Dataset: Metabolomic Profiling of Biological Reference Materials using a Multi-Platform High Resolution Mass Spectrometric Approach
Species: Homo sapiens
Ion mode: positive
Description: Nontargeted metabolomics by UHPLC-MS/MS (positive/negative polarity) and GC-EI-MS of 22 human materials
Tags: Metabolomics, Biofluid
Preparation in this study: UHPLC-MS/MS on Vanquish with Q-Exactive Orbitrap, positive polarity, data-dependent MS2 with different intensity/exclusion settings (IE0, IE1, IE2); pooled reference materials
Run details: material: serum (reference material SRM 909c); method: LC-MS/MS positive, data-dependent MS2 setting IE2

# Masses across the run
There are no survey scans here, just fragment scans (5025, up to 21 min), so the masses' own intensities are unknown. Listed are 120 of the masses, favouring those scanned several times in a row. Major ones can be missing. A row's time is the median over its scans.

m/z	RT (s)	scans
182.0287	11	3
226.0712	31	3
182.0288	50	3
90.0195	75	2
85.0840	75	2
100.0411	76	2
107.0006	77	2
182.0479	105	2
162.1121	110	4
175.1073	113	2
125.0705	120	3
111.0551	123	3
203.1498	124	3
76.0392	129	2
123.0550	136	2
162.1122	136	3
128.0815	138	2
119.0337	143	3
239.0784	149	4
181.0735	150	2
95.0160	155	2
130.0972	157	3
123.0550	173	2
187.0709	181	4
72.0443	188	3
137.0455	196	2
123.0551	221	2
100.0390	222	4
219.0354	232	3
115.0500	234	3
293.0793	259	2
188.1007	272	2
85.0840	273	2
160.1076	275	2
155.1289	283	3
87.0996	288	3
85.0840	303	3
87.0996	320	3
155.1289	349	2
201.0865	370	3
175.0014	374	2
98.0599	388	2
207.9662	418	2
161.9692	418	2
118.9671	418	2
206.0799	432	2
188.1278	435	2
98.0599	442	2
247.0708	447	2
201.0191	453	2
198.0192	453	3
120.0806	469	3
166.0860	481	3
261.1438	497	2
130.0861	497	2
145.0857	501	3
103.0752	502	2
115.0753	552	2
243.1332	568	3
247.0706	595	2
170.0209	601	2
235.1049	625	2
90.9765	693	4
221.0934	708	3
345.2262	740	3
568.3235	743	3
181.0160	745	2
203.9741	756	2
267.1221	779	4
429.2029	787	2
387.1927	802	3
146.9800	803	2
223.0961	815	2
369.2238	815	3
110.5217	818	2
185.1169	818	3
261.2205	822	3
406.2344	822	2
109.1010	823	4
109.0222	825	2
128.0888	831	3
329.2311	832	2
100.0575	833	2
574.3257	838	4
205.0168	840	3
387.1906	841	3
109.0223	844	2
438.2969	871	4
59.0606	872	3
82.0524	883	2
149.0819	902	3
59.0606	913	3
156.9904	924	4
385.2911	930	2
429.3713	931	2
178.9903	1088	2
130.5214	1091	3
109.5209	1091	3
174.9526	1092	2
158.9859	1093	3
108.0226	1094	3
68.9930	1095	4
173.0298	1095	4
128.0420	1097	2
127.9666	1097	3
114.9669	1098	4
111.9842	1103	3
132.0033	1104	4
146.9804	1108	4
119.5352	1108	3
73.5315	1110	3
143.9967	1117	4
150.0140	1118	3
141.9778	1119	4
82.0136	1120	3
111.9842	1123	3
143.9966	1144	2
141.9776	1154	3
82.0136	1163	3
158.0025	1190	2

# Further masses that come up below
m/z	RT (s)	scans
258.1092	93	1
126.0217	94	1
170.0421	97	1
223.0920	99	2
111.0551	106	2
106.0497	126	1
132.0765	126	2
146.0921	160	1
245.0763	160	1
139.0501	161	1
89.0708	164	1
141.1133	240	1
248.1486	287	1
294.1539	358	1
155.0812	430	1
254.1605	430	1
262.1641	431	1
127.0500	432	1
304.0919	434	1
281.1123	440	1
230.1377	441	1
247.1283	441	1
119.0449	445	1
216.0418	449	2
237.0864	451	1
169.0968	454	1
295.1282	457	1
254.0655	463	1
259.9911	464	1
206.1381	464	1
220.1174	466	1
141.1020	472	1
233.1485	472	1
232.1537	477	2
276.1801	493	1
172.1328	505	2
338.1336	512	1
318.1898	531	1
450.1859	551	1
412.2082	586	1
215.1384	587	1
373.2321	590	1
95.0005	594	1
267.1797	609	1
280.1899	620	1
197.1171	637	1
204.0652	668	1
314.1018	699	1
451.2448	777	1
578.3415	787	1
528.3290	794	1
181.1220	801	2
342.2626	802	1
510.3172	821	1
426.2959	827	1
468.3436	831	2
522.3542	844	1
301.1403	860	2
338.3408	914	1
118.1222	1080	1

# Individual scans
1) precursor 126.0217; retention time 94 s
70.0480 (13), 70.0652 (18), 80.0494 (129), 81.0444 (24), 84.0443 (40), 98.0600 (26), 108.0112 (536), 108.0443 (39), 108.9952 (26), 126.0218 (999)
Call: [M+H]+ of C2H7NO3S, probably Taurine, NCCS(=O)(=O)O. Estimated probability 0.82.
Candidates for C2H7NO3S [M+H]+, with the chance of each:
Taurine, NCCS(=O)(=O)O, p=82%
none of these, p=18%
Peaks:
108.0112: C2H6NO2S+
108.9952: C2H5O3S+
126.0218: precursor

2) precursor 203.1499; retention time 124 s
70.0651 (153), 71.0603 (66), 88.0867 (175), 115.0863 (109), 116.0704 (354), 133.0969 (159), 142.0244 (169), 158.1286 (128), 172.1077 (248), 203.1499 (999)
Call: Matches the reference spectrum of Symmetric dimethylarginine. Formula C8H18N4O2, ion [M+H]+, structure N(C)=C(NC)NCCCC(N)C(=O)O. Alternative with the same formula: N,N-dimethylarginine (CN(C)C(N)=NCCCC(N)C(=O)O).
Peaks:
70.0651: C4H8N+
71.0603: C3H7N2+
88.0867: C3H10N3+
115.0863: C5H11N2O+
116.0704: C5H10NO2+
133.0969: C5H13N2O2+
158.1286: C7H16N3O+
172.1077: C7H14N3O2+
203.1499: precursor

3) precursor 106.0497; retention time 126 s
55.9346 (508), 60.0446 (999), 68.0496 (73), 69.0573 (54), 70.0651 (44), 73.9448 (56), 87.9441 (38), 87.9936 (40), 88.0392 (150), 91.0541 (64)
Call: [M+H]+ of C3H7NO3, probably SERINE, NC(CO)C(=O)O. A better scan would help confirm this. Estimated probability 0.86.
Candidates for C3H7NO3 [M+H]+, with the chance of each:
SERINE, NC(CO)C(=O)O, p=86%
none of these, p=14%
Peaks:
60.0446: C2H6NO+
88.0392: C3H6NO2+

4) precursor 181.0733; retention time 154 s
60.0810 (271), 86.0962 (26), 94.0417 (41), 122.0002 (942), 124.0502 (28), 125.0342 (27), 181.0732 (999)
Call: [M]+ of C6H14ClN2O2, probably 2-(chlorocarbamoyloxy)ethyl-trimethylazanium, C[N+](C)(C)CCOC(=O)NCl. Estimated probability 0.75. Likely class: Organonitrogen compounds.
Candidates for C6H14ClN2O2 [M]+, with the chance of each:
2-(chlorocarbamoyloxy)ethyl-trimethylazanium, C[N+](C)(C)CCOC(=O)NCl, p=75%
none of these, p=25%
Peaks:
60.0810: C3H10N+ protonated trimethylamine
94.0417: C3H9ClN+
122.0002: C3H5ClNO2+
181.0732: precursor

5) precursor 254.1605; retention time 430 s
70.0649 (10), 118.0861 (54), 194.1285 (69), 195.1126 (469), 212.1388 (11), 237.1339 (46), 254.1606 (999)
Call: Tentatively Verpacamide A, NC(N)=NCCCC1NC(=O)C2CCCN2C1=O or a related isomer (C11H19N5O2, [M+H]+). Estimated probability 0.59.
Peaks:
118.0861: C5H12NO2+
194.1285: C10H16N3O+
195.1126: C10H15N2O2+
237.1339: C11H17N4O2+
254.1606: precursor

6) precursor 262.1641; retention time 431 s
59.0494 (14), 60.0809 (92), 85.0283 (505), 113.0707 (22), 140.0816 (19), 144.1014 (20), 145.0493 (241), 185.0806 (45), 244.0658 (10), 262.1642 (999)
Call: Lipid: CAR 5:0;O (C12H23NO5, [M+H]+).
Peaks:
60.0809: C3H10N+
85.0283: C4H5O2+
144.1014: C7H14NO2+
145.0493: C6H9O4+
185.0806: C9H13O4+
262.1642: precursor

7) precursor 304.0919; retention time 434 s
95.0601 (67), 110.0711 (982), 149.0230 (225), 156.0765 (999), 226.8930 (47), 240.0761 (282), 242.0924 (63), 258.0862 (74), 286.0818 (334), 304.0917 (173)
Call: Tentatively O=C(O)c1ccccc1C(=O)NC(Cc1cnc[nH]1)C(=O)O (C14H13N3O5, [M+H]+). Estimated probability 0.57. Likely class: Carboxylic acids and derivatives.
Candidates for C14H13N3O5 [M+H]+, with the chance of each:
O=C(O)c1ccccc1C(=O)NC(Cc1cnc[nH]1)C(=O)O, p=57%
none of these, p=43%
Peaks:
95.0601: C5H7N2+
110.0711: C5H8N3+
149.0230: C8H5O3+
156.0765: C6H10N3O2+
240.0761: C13H10N3O2+
242.0924: C13H12N3O2+
258.0862: C13H12N3O3+
286.0818: C14H12N3O4+
304.0917: precursor

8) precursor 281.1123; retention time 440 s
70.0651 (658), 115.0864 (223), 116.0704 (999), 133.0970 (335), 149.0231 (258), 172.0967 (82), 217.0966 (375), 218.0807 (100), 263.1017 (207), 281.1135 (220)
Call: Tentatively NCCCC(NC(=O)c1ccccc1C(=O)O)C(=O)O or a related isomer (C13H16N2O5, [M+H]+). Estimated probability 0.50.
Candidates for C13H16N2O5 [M+H]+, with the chance of each:
NCCCC(NC(=O)c1ccccc1C(=O)O)C(=O)O, p=21%
none of these, p=79%
Peaks:
70.0651: C4H8N+
115.0864: C5H11N2O+
116.0704: C5H10NO2+
133.0970: C5H13N2O2+
149.0231: C8H5O3+
172.0967: C8H14NO3+
217.0966: C12H13N2O2+
218.0807: C12H12NO3+
263.1017: C13H15N2O4+
281.1135: precursor

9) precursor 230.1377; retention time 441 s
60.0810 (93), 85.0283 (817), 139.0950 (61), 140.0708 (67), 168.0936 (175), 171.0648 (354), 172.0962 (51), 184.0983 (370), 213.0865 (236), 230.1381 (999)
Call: Fragments are those of a acylcarnitine. Mass fits CAR 4:1, C11H19NO4, as [M+H]+.
Peaks:
60.0810: C3H10N+
85.0283: C4H5O2+
140.0708: C7H10NO2+
171.0648: C8H11O4+
172.0962: C8H14NO3+
230.1381: precursor

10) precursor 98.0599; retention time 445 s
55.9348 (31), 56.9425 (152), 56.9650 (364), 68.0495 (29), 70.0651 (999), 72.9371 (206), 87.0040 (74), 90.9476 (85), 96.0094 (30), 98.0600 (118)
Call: [M+H-H2O]+ of C5H9NO2, probably Proline, O=C(O)C1CCCN1. Estimated probability 0.86. Likely class: Carboxylic acids and derivatives.
Candidates for C5H9NO2 [M+H-H2O]+, with the chance of each:
Proline, O=C(O)C1CCCN1, p=86%
none of these, p=14%
Peaks:
70.0651: C4H8N+ pyrrolinium (proline/pyrrolidine immonium)
98.0600: precursor

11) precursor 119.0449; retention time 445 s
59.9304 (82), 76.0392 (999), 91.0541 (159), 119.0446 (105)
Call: Tentatively Hydantoic acid, NC(=O)NCC(=O)O or a related isomer (C3H6N2O3, [M+H]+). Estimated probability 0.51. Likely class: Carboxylic acids and derivatives.
Candidates for C3H6N2O3 [M+H]+, with the chance of each:
Hydantoic acid, NC(=O)NCC(=O)O, p=46%
none of these, p=54%
Peaks:
76.0392: C2H6NO2+
119.0446: precursor

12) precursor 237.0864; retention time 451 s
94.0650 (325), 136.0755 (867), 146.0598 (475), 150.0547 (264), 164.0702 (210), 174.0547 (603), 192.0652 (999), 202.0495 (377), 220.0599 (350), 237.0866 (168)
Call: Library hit: Formylkynurenine; C11H12N2O4; [M+H]+; NC(CC(=O)c1ccccc1NC=O)C(=O)O.
Peaks:
94.0650: C6H8N+
136.0755: C8H10NO+
146.0598: C9H8NO+
150.0547: C8H8NO2+
164.0702: C9H10NO2+
174.0547: C10H8NO2+
192.0652: C10H10NO3+
202.0495: C11H8NO3+
220.0599: C11H10NO4+
237.0866: precursor

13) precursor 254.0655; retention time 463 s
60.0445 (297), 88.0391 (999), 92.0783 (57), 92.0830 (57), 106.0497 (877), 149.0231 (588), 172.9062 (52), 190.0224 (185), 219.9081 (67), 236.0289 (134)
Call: Tentatively 2-[(2S)-2-amino-2-carboxyethoxy]carbonylbenzoic acid, NC(COC(=O)c1ccccc1C(=O)O)C(=O)O (C11H11NO6, [M+H]+). Estimated probability 0.60.
Candidates for C11H11NO6 [M+H]+, with the chance of each:
2-[(2S)-2-amino-2-carboxyethoxy]carbonylbenzoic acid, NC(COC(=O)c1ccccc1C(=O)O)C(=O)O, p=60%
2-[[(1S)-1-carboxy-2-hydroxyethyl]carbamoyl]benzoic acid, O=C(O)c1ccccc1C(=O)NC(CO)C(=O)O, p=3%
none of these, p=37%
Peaks:
60.0445: C2H6NO+
88.0391: C3H6NO2+
106.0497: C3H8NO3+
149.0231: C8H5O3+

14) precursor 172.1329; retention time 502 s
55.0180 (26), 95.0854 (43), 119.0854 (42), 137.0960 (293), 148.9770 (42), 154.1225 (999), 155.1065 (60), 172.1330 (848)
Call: Putatively gabapentin (C9H17NO2, [M+H]+): C(N)C1(CC(=O)O)CCCCC1.
Peaks:
55.0180: C3H3O+
95.0854: C7H11+
119.0854: C9H11+
137.0960: C9H13O+
154.1225: C9H16NO+
155.1065: C9H15O2+
172.1330: precursor

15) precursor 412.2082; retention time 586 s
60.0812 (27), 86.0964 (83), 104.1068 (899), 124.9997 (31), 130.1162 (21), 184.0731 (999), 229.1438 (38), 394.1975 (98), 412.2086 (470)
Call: A weak lead: LPC 9:1;O, C17H34NO8P, [M+H]+. Estimated probability 0.75.
Peaks:
86.0964: C5H12N+
104.1068: C5H14NO+
184.0731: C5H15NO4P+
394.1975: C17H33NO7P+
412.2086: precursor

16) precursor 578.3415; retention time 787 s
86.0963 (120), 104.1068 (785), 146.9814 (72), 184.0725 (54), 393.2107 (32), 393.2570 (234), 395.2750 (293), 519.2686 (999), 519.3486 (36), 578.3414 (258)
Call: A weak lead: LPC 18:0;O2, C26H54NO9P, [M+Na]+. Estimated probability 0.62.
Peaks:
86.0963: C5H12N+
104.1068: C5H14NO+
146.9814: C2H5NaO4P+
395.2750: C21H40NaO5+
519.2686: C23H45NaO9P+
578.3414: precursor

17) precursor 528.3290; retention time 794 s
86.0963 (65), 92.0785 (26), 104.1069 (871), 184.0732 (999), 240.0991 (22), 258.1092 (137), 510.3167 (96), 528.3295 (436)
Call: A weak lead: LPC 16:0;O2, C24H50NO9P, [M+H]+. Estimated probability 0.87.
Peaks:
86.0963: C5H12N+
104.1069: C5H14NO+
184.0732: C5H15NO4P+
258.1092: C8H21NO6P+
510.3167: C24H49NO8P+
528.3295: precursor

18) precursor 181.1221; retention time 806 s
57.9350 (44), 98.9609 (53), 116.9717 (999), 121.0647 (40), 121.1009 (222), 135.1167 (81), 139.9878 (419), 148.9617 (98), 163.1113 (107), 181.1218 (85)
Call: [M+H]+ of C11H16O2, probably Dihydroactinidiolide, CC1(C)CCCC2(C)OC(=O)C=C12. Much of the strong signal is not assigned to this ion.

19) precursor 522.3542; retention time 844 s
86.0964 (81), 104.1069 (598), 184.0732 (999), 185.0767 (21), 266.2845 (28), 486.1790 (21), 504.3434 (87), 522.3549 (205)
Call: lysophosphatidylcholine; LPC 18:1; C26H52NO7P; [M+H]+.
Peaks:
86.0964: C5H12N+
104.1069: C5H14NO+
184.0732: C5H15NO4P+
504.3434: C26H51NO6P+
522.3549: precursor

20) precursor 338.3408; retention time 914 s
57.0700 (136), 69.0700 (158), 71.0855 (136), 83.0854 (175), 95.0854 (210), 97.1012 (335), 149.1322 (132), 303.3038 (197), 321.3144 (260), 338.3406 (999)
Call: Tentative: FA 22:1 amide (C22H43NO, [M+H]+).
Peaks:
57.0700: C4H9+
69.0700: C5H9+
71.0855: C5H11+
83.0854: C6H11+
95.0854: C7H11+
97.1012: C7H13+
149.1322: C11H17+
303.3038: C22H39+
321.3144: C22H41O+
338.3406: precursor

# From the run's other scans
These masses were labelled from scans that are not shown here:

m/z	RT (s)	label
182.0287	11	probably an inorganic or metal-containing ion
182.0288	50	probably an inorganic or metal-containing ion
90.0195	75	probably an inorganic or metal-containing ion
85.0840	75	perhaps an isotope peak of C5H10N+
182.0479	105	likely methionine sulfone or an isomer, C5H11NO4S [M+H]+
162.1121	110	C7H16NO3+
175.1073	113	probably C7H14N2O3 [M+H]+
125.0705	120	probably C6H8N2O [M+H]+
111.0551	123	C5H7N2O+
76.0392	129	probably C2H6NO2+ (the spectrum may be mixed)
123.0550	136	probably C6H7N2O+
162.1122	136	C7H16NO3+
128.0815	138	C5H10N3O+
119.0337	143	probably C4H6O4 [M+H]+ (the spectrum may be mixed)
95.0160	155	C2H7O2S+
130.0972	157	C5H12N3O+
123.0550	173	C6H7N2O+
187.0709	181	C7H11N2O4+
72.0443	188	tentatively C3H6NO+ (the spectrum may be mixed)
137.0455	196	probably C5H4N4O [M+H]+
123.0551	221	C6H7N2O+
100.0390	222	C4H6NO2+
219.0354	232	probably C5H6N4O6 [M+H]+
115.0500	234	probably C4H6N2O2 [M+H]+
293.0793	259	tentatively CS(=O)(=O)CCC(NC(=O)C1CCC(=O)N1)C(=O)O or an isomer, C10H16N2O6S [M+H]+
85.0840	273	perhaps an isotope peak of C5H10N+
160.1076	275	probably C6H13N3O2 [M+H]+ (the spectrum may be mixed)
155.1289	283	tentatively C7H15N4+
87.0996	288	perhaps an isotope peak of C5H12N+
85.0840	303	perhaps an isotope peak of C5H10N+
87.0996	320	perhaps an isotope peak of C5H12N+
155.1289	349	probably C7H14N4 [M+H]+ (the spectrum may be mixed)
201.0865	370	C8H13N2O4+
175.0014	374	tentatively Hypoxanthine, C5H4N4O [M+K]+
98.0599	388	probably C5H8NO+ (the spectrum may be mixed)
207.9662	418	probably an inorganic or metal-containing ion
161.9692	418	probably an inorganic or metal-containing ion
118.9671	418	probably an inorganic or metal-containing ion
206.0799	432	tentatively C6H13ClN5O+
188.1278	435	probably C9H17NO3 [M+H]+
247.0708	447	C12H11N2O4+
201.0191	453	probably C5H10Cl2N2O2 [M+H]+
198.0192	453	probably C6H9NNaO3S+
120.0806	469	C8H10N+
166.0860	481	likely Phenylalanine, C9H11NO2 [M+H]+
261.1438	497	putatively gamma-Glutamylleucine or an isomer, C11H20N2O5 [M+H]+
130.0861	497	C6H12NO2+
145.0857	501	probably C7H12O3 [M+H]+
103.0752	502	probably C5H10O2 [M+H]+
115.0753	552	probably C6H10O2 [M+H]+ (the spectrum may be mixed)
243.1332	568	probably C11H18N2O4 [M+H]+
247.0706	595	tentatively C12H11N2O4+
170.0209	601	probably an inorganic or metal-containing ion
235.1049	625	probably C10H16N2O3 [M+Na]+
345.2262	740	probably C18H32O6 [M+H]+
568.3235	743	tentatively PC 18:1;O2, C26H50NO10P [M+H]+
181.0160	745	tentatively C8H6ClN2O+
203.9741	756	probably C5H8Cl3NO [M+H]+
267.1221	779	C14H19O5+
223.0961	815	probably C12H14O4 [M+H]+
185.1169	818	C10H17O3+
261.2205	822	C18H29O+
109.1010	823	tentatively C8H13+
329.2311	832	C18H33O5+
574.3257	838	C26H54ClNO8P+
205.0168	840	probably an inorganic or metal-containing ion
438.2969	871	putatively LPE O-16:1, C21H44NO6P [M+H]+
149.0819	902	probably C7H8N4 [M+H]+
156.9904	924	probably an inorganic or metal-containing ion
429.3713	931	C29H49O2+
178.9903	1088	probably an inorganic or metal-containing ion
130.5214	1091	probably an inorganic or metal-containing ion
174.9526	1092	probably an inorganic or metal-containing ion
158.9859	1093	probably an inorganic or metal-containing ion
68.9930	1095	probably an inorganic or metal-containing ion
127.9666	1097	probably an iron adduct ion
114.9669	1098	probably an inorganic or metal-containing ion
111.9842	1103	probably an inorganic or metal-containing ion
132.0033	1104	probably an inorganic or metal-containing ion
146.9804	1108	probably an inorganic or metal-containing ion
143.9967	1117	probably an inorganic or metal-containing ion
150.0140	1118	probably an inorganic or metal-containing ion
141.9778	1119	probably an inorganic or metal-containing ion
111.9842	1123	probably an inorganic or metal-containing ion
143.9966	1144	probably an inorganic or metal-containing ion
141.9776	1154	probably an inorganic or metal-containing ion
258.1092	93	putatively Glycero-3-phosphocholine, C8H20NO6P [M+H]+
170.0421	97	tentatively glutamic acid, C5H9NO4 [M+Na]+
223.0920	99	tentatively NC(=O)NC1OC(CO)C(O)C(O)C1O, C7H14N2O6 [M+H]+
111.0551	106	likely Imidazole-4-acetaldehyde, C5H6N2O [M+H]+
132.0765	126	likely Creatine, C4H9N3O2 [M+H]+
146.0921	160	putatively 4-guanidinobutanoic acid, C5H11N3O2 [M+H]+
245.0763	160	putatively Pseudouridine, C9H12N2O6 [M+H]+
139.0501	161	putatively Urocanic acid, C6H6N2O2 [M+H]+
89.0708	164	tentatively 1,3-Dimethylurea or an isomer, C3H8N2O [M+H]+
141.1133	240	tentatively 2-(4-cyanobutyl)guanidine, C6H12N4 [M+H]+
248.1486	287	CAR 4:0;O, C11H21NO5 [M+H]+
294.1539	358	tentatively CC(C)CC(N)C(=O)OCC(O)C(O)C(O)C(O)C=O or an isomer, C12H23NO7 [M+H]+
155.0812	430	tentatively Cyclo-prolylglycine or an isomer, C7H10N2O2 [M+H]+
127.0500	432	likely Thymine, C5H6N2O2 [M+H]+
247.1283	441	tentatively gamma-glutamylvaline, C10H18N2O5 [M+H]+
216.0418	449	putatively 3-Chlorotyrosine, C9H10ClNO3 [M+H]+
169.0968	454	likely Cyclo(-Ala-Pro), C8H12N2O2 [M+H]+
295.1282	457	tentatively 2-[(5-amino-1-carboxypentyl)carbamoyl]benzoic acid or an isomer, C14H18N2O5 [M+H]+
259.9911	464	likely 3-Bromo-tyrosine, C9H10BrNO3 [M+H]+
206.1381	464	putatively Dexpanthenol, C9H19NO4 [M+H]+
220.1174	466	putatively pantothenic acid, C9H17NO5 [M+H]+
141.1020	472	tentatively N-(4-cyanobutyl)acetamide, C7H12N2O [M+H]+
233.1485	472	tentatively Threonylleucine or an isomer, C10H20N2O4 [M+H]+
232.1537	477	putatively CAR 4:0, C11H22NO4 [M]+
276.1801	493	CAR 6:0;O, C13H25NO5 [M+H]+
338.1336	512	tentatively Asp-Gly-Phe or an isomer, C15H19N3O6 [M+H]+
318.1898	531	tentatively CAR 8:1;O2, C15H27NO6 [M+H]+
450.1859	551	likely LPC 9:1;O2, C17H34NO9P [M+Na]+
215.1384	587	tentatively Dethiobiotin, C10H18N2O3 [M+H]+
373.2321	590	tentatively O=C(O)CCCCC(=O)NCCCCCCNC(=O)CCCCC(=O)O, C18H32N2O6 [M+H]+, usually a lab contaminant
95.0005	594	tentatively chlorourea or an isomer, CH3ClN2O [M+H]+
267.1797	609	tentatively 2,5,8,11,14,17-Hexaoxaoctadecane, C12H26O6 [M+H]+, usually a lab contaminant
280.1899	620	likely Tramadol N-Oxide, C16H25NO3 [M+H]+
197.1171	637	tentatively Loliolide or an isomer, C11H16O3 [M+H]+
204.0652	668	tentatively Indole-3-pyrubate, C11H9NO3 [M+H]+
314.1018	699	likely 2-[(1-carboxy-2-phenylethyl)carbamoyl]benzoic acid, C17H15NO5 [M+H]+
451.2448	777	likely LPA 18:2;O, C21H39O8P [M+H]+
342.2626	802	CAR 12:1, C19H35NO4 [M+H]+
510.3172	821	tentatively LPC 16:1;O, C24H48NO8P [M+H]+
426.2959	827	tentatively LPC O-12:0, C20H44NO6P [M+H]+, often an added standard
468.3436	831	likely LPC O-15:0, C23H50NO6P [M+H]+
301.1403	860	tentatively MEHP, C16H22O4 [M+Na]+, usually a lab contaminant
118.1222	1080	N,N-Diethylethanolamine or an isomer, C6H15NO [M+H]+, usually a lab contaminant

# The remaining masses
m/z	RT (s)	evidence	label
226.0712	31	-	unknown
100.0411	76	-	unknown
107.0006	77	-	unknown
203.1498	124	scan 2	putatively Symmetric dimethylarginine or an isomer, C8H18N4O2 [M+H]+
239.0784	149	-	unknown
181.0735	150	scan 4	likely 2-(chlorocarbamoyloxy)ethyl-trimethylazanium, C6H14ClN2O2 [M]+
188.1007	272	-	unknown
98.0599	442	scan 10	likely Proline, C5H9NO2 [M+H-H2O]+
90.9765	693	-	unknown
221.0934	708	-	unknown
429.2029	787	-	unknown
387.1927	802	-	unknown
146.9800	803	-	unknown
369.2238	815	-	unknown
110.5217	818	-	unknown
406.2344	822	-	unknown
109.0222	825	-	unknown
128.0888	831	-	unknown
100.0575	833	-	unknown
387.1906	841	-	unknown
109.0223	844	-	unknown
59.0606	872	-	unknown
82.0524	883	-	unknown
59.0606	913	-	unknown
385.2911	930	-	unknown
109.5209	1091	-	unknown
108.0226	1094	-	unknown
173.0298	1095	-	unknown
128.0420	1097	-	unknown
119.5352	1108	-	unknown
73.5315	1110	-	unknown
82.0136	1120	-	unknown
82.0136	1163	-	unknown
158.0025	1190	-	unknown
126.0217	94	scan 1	likely Taurine, C2H7NO3S [M+H]+
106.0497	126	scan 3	likely SERINE, C3H7NO3 [M+H]+
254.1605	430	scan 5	tentatively Verpacamide A or an isomer, C11H19N5O2 [M+H]+
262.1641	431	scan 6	CAR 5:0;O, C12H23NO5 [M+H]+
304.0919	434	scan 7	tentatively O=C(O)c1ccccc1C(=O)NC(Cc1cnc[nH]1)C(=O)O, C14H13N3O5 [M+H]+
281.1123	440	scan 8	tentatively NCCCC(NC(=O)c1ccccc1C(=O)O)C(=O)O or an isomer, C13H16N2O5 [M+H]+
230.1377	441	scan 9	CAR 4:1, C11H19NO4 [M+H]+
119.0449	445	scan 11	tentatively Hydantoic acid or an isomer, C3H6N2O3 [M+H]+
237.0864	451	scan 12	putatively Formylkynurenine, C11H12N2O4 [M+H]+
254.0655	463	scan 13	tentatively 2-[(2S)-2-amino-2-carboxyethoxy]carbonylbenzoic acid, C11H11NO6 [M+H]+
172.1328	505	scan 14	putatively gabapentin, C9H17NO2 [M+H]+
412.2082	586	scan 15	tentatively LPC 9:1;O, C17H34NO8P [M+H]+
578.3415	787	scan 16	tentatively LPC 18:0;O2, C26H54NO9P [M+Na]+
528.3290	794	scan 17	tentatively LPC 16:0;O2, C24H50NO9P [M+H]+
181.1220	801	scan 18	likely Dihydroactinidiolide, C11H16O2 [M+H]+ (the spectrum may be mixed)
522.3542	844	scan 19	LPC 18:1, C26H52NO7P [M+H]+
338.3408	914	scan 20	tentatively FA 22:1 amide or an isomer, C22H43NO [M+H]+, usually a lab contaminant

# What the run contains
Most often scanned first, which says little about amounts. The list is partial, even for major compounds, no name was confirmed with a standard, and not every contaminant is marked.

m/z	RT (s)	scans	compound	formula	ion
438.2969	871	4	putatively LPE O-16:1	C21H44NO6P	[M+H]+
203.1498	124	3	putatively Symmetric dimethylarginine or an isomer	C8H18N4O2	[M+H]+
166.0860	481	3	likely Phenylalanine	C9H11NO2	[M+H]+
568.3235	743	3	tentatively PC 18:1;O2	C26H50NO10P	[M+H]+
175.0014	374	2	tentatively Hypoxanthine	C5H4N4O	[M+K]+
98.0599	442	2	likely Proline	C5H9NO2	[M+H-H2O]+
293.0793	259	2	tentatively CS(=O)(=O)CCC(NC(=O)C1CCC(=O)N1)C(=O)O or an isomer	C10H16N2O6S	[M+H]+
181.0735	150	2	likely 2-(chlorocarbamoyloxy)ethyl-trimethylazanium	C6H14ClN2O2	[M]+
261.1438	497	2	putatively gamma-Glutamylleucine or an isomer	C11H20N2O5	[M+H]+
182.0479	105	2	likely methionine sulfone or an isomer	C5H11NO4S	[M+H]+
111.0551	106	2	likely Imidazole-4-acetaldehyde	C5H6N2O	[M+H]+
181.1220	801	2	likely Dihydroactinidiolide (the spectrum may be mixed)	C11H16O2	[M+H]+
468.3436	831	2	likely LPC O-15:0	C23H50NO6P	[M+H]+
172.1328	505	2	putatively gabapentin	C9H17NO2	[M+H]+
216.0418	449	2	putatively 3-Chlorotyrosine	C9H10ClNO3	[M+H]+
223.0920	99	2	tentatively NC(=O)NC1OC(CO)C(O)C(O)C1O	C7H14N2O6	[M+H]+
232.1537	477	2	putatively CAR 4:0	C11H22NO4	[M]+
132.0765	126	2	likely Creatine	C4H9N3O2	[M+H]+
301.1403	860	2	tentatively MEHP, usually a lab contaminant	C16H22O4	[M+Na]+
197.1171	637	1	tentatively Loliolide or an isomer	C11H16O3	[M+H]+
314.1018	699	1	likely 2-[(1-carboxy-2-phenylethyl)carbamoyl]benzoic acid	C17H15NO5	[M+H]+
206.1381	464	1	putatively Dexpanthenol	C9H19NO4	[M+H]+
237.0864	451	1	putatively Formylkynurenine	C11H12N2O4	[M+H]+
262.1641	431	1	CAR 5:0;O	C12H23NO5	[M+H]+
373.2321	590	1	tentatively O=C(O)CCCCC(=O)NCCCCCCNC(=O)CCCCC(=O)O, usually a lab contaminant	C18H32N2O6	[M+H]+
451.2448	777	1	likely LPA 18:2;O	C21H39O8P	[M+H]+
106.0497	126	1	likely SERINE	C3H7NO3	[M+H]+
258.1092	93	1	putatively Glycero-3-phosphocholine	C8H20NO6P	[M+H]+
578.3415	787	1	tentatively LPC 18:0;O2	C26H54NO9P	[M+Na]+
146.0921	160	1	putatively 4-guanidinobutanoic acid	C5H11N3O2	[M+H]+
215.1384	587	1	tentatively Dethiobiotin	C10H18N2O3	[M+H]+
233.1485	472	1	tentatively Threonylleucine or an isomer	C10H20N2O4	[M+H]+
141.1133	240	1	tentatively 2-(4-cyanobutyl)guanidine	C6H12N4	[M+H]+
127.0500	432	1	likely Thymine	C5H6N2O2	[M+H]+
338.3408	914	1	tentatively FA 22:1 amide or an isomer, usually a lab contaminant	C22H43NO	[M+H]+
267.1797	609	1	tentatively 2,5,8,11,14,17-Hexaoxaoctadecane, usually a lab contaminant	C12H26O6	[M+H]+
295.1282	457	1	tentatively 2-[(5-amino-1-carboxypentyl)carbamoyl]benzoic acid or an isomer	C14H18N2O5	[M+H]+
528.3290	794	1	tentatively LPC 16:0;O2	C24H50NO9P	[M+H]+
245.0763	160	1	putatively Pseudouridine	C9H12N2O6	[M+H]+
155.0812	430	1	tentatively Cyclo-prolylglycine or an isomer	C7H10N2O2	[M+H]+
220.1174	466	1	putatively pantothenic acid	C9H17NO5	[M+H]+
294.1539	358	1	tentatively CC(C)CC(N)C(=O)OCC(O)C(O)C(O)C(O)C=O or an isomer	C12H23NO7	[M+H]+
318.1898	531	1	tentatively CAR 8:1;O2	C15H27NO6	[M+H]+
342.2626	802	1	CAR 12:1	C19H35NO4	[M+H]+
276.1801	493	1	CAR 6:0;O	C13H25NO5	[M+H]+
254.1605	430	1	tentatively Verpacamide A or an isomer	C11H19N5O2	[M+H]+
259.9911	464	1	likely 3-Bromo-tyrosine	C9H10BrNO3	[M+H]+
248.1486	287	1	CAR 4:0;O	C11H21NO5	[M+H]+
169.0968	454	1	likely Cyclo(-Ala-Pro)	C8H12N2O2	[M+H]+
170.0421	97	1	tentatively glutamic acid	C5H9NO4	[M+Na]+
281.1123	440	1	tentatively NCCCC(NC(=O)c1ccccc1C(=O)O)C(=O)O or an isomer	C13H16N2O5	[M+H]+
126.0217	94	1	likely Taurine	C2H7NO3S	[M+H]+
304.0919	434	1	tentatively O=C(O)c1ccccc1C(=O)NC(Cc1cnc[nH]1)C(=O)O	C14H13N3O5	[M+H]+
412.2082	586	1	tentatively LPC 9:1;O	C17H34NO8P	[M+H]+
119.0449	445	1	tentatively Hydantoic acid or an isomer	C3H6N2O3	[M+H]+
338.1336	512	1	tentatively Asp-Gly-Phe or an isomer	C15H19N3O6	[M+H]+
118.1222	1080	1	N,N-Diethylethanolamine or an isomer, usually a lab contaminant	C6H15NO	[M+H]+
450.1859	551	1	likely LPC 9:1;O2	C17H34NO9P	[M+Na]+
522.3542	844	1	LPC 18:1	C26H52NO7P	[M+H]+
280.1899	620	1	likely Tramadol N-Oxide	C16H25NO3	[M+H]+
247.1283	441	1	tentatively gamma-glutamylvaline	C10H18N2O5	[M+H]+
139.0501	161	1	putatively Urocanic acid	C6H6N2O2	[M+H]+
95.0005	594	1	tentatively chlorourea or an isomer	CH3ClN2O	[M+H]+
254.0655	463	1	tentatively 2-[(2S)-2-amino-2-carboxyethoxy]carbonylbenzoic acid	C11H11NO6	[M+H]+
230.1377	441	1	CAR 4:1	C11H19NO4	[M+H]+
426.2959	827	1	tentatively LPC O-12:0, often an added standard	C20H44NO6P	[M+H]+
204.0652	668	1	tentatively Indole-3-pyrubate	C11H9NO3	[M+H]+
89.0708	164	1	tentatively 1,3-Dimethylurea or an isomer	C3H8N2O	[M+H]+
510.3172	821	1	tentatively LPC 16:1;O	C24H48NO8P	[M+H]+
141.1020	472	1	tentatively N-(4-cyanobutyl)acetamide	C7H12N2O	[M+H]+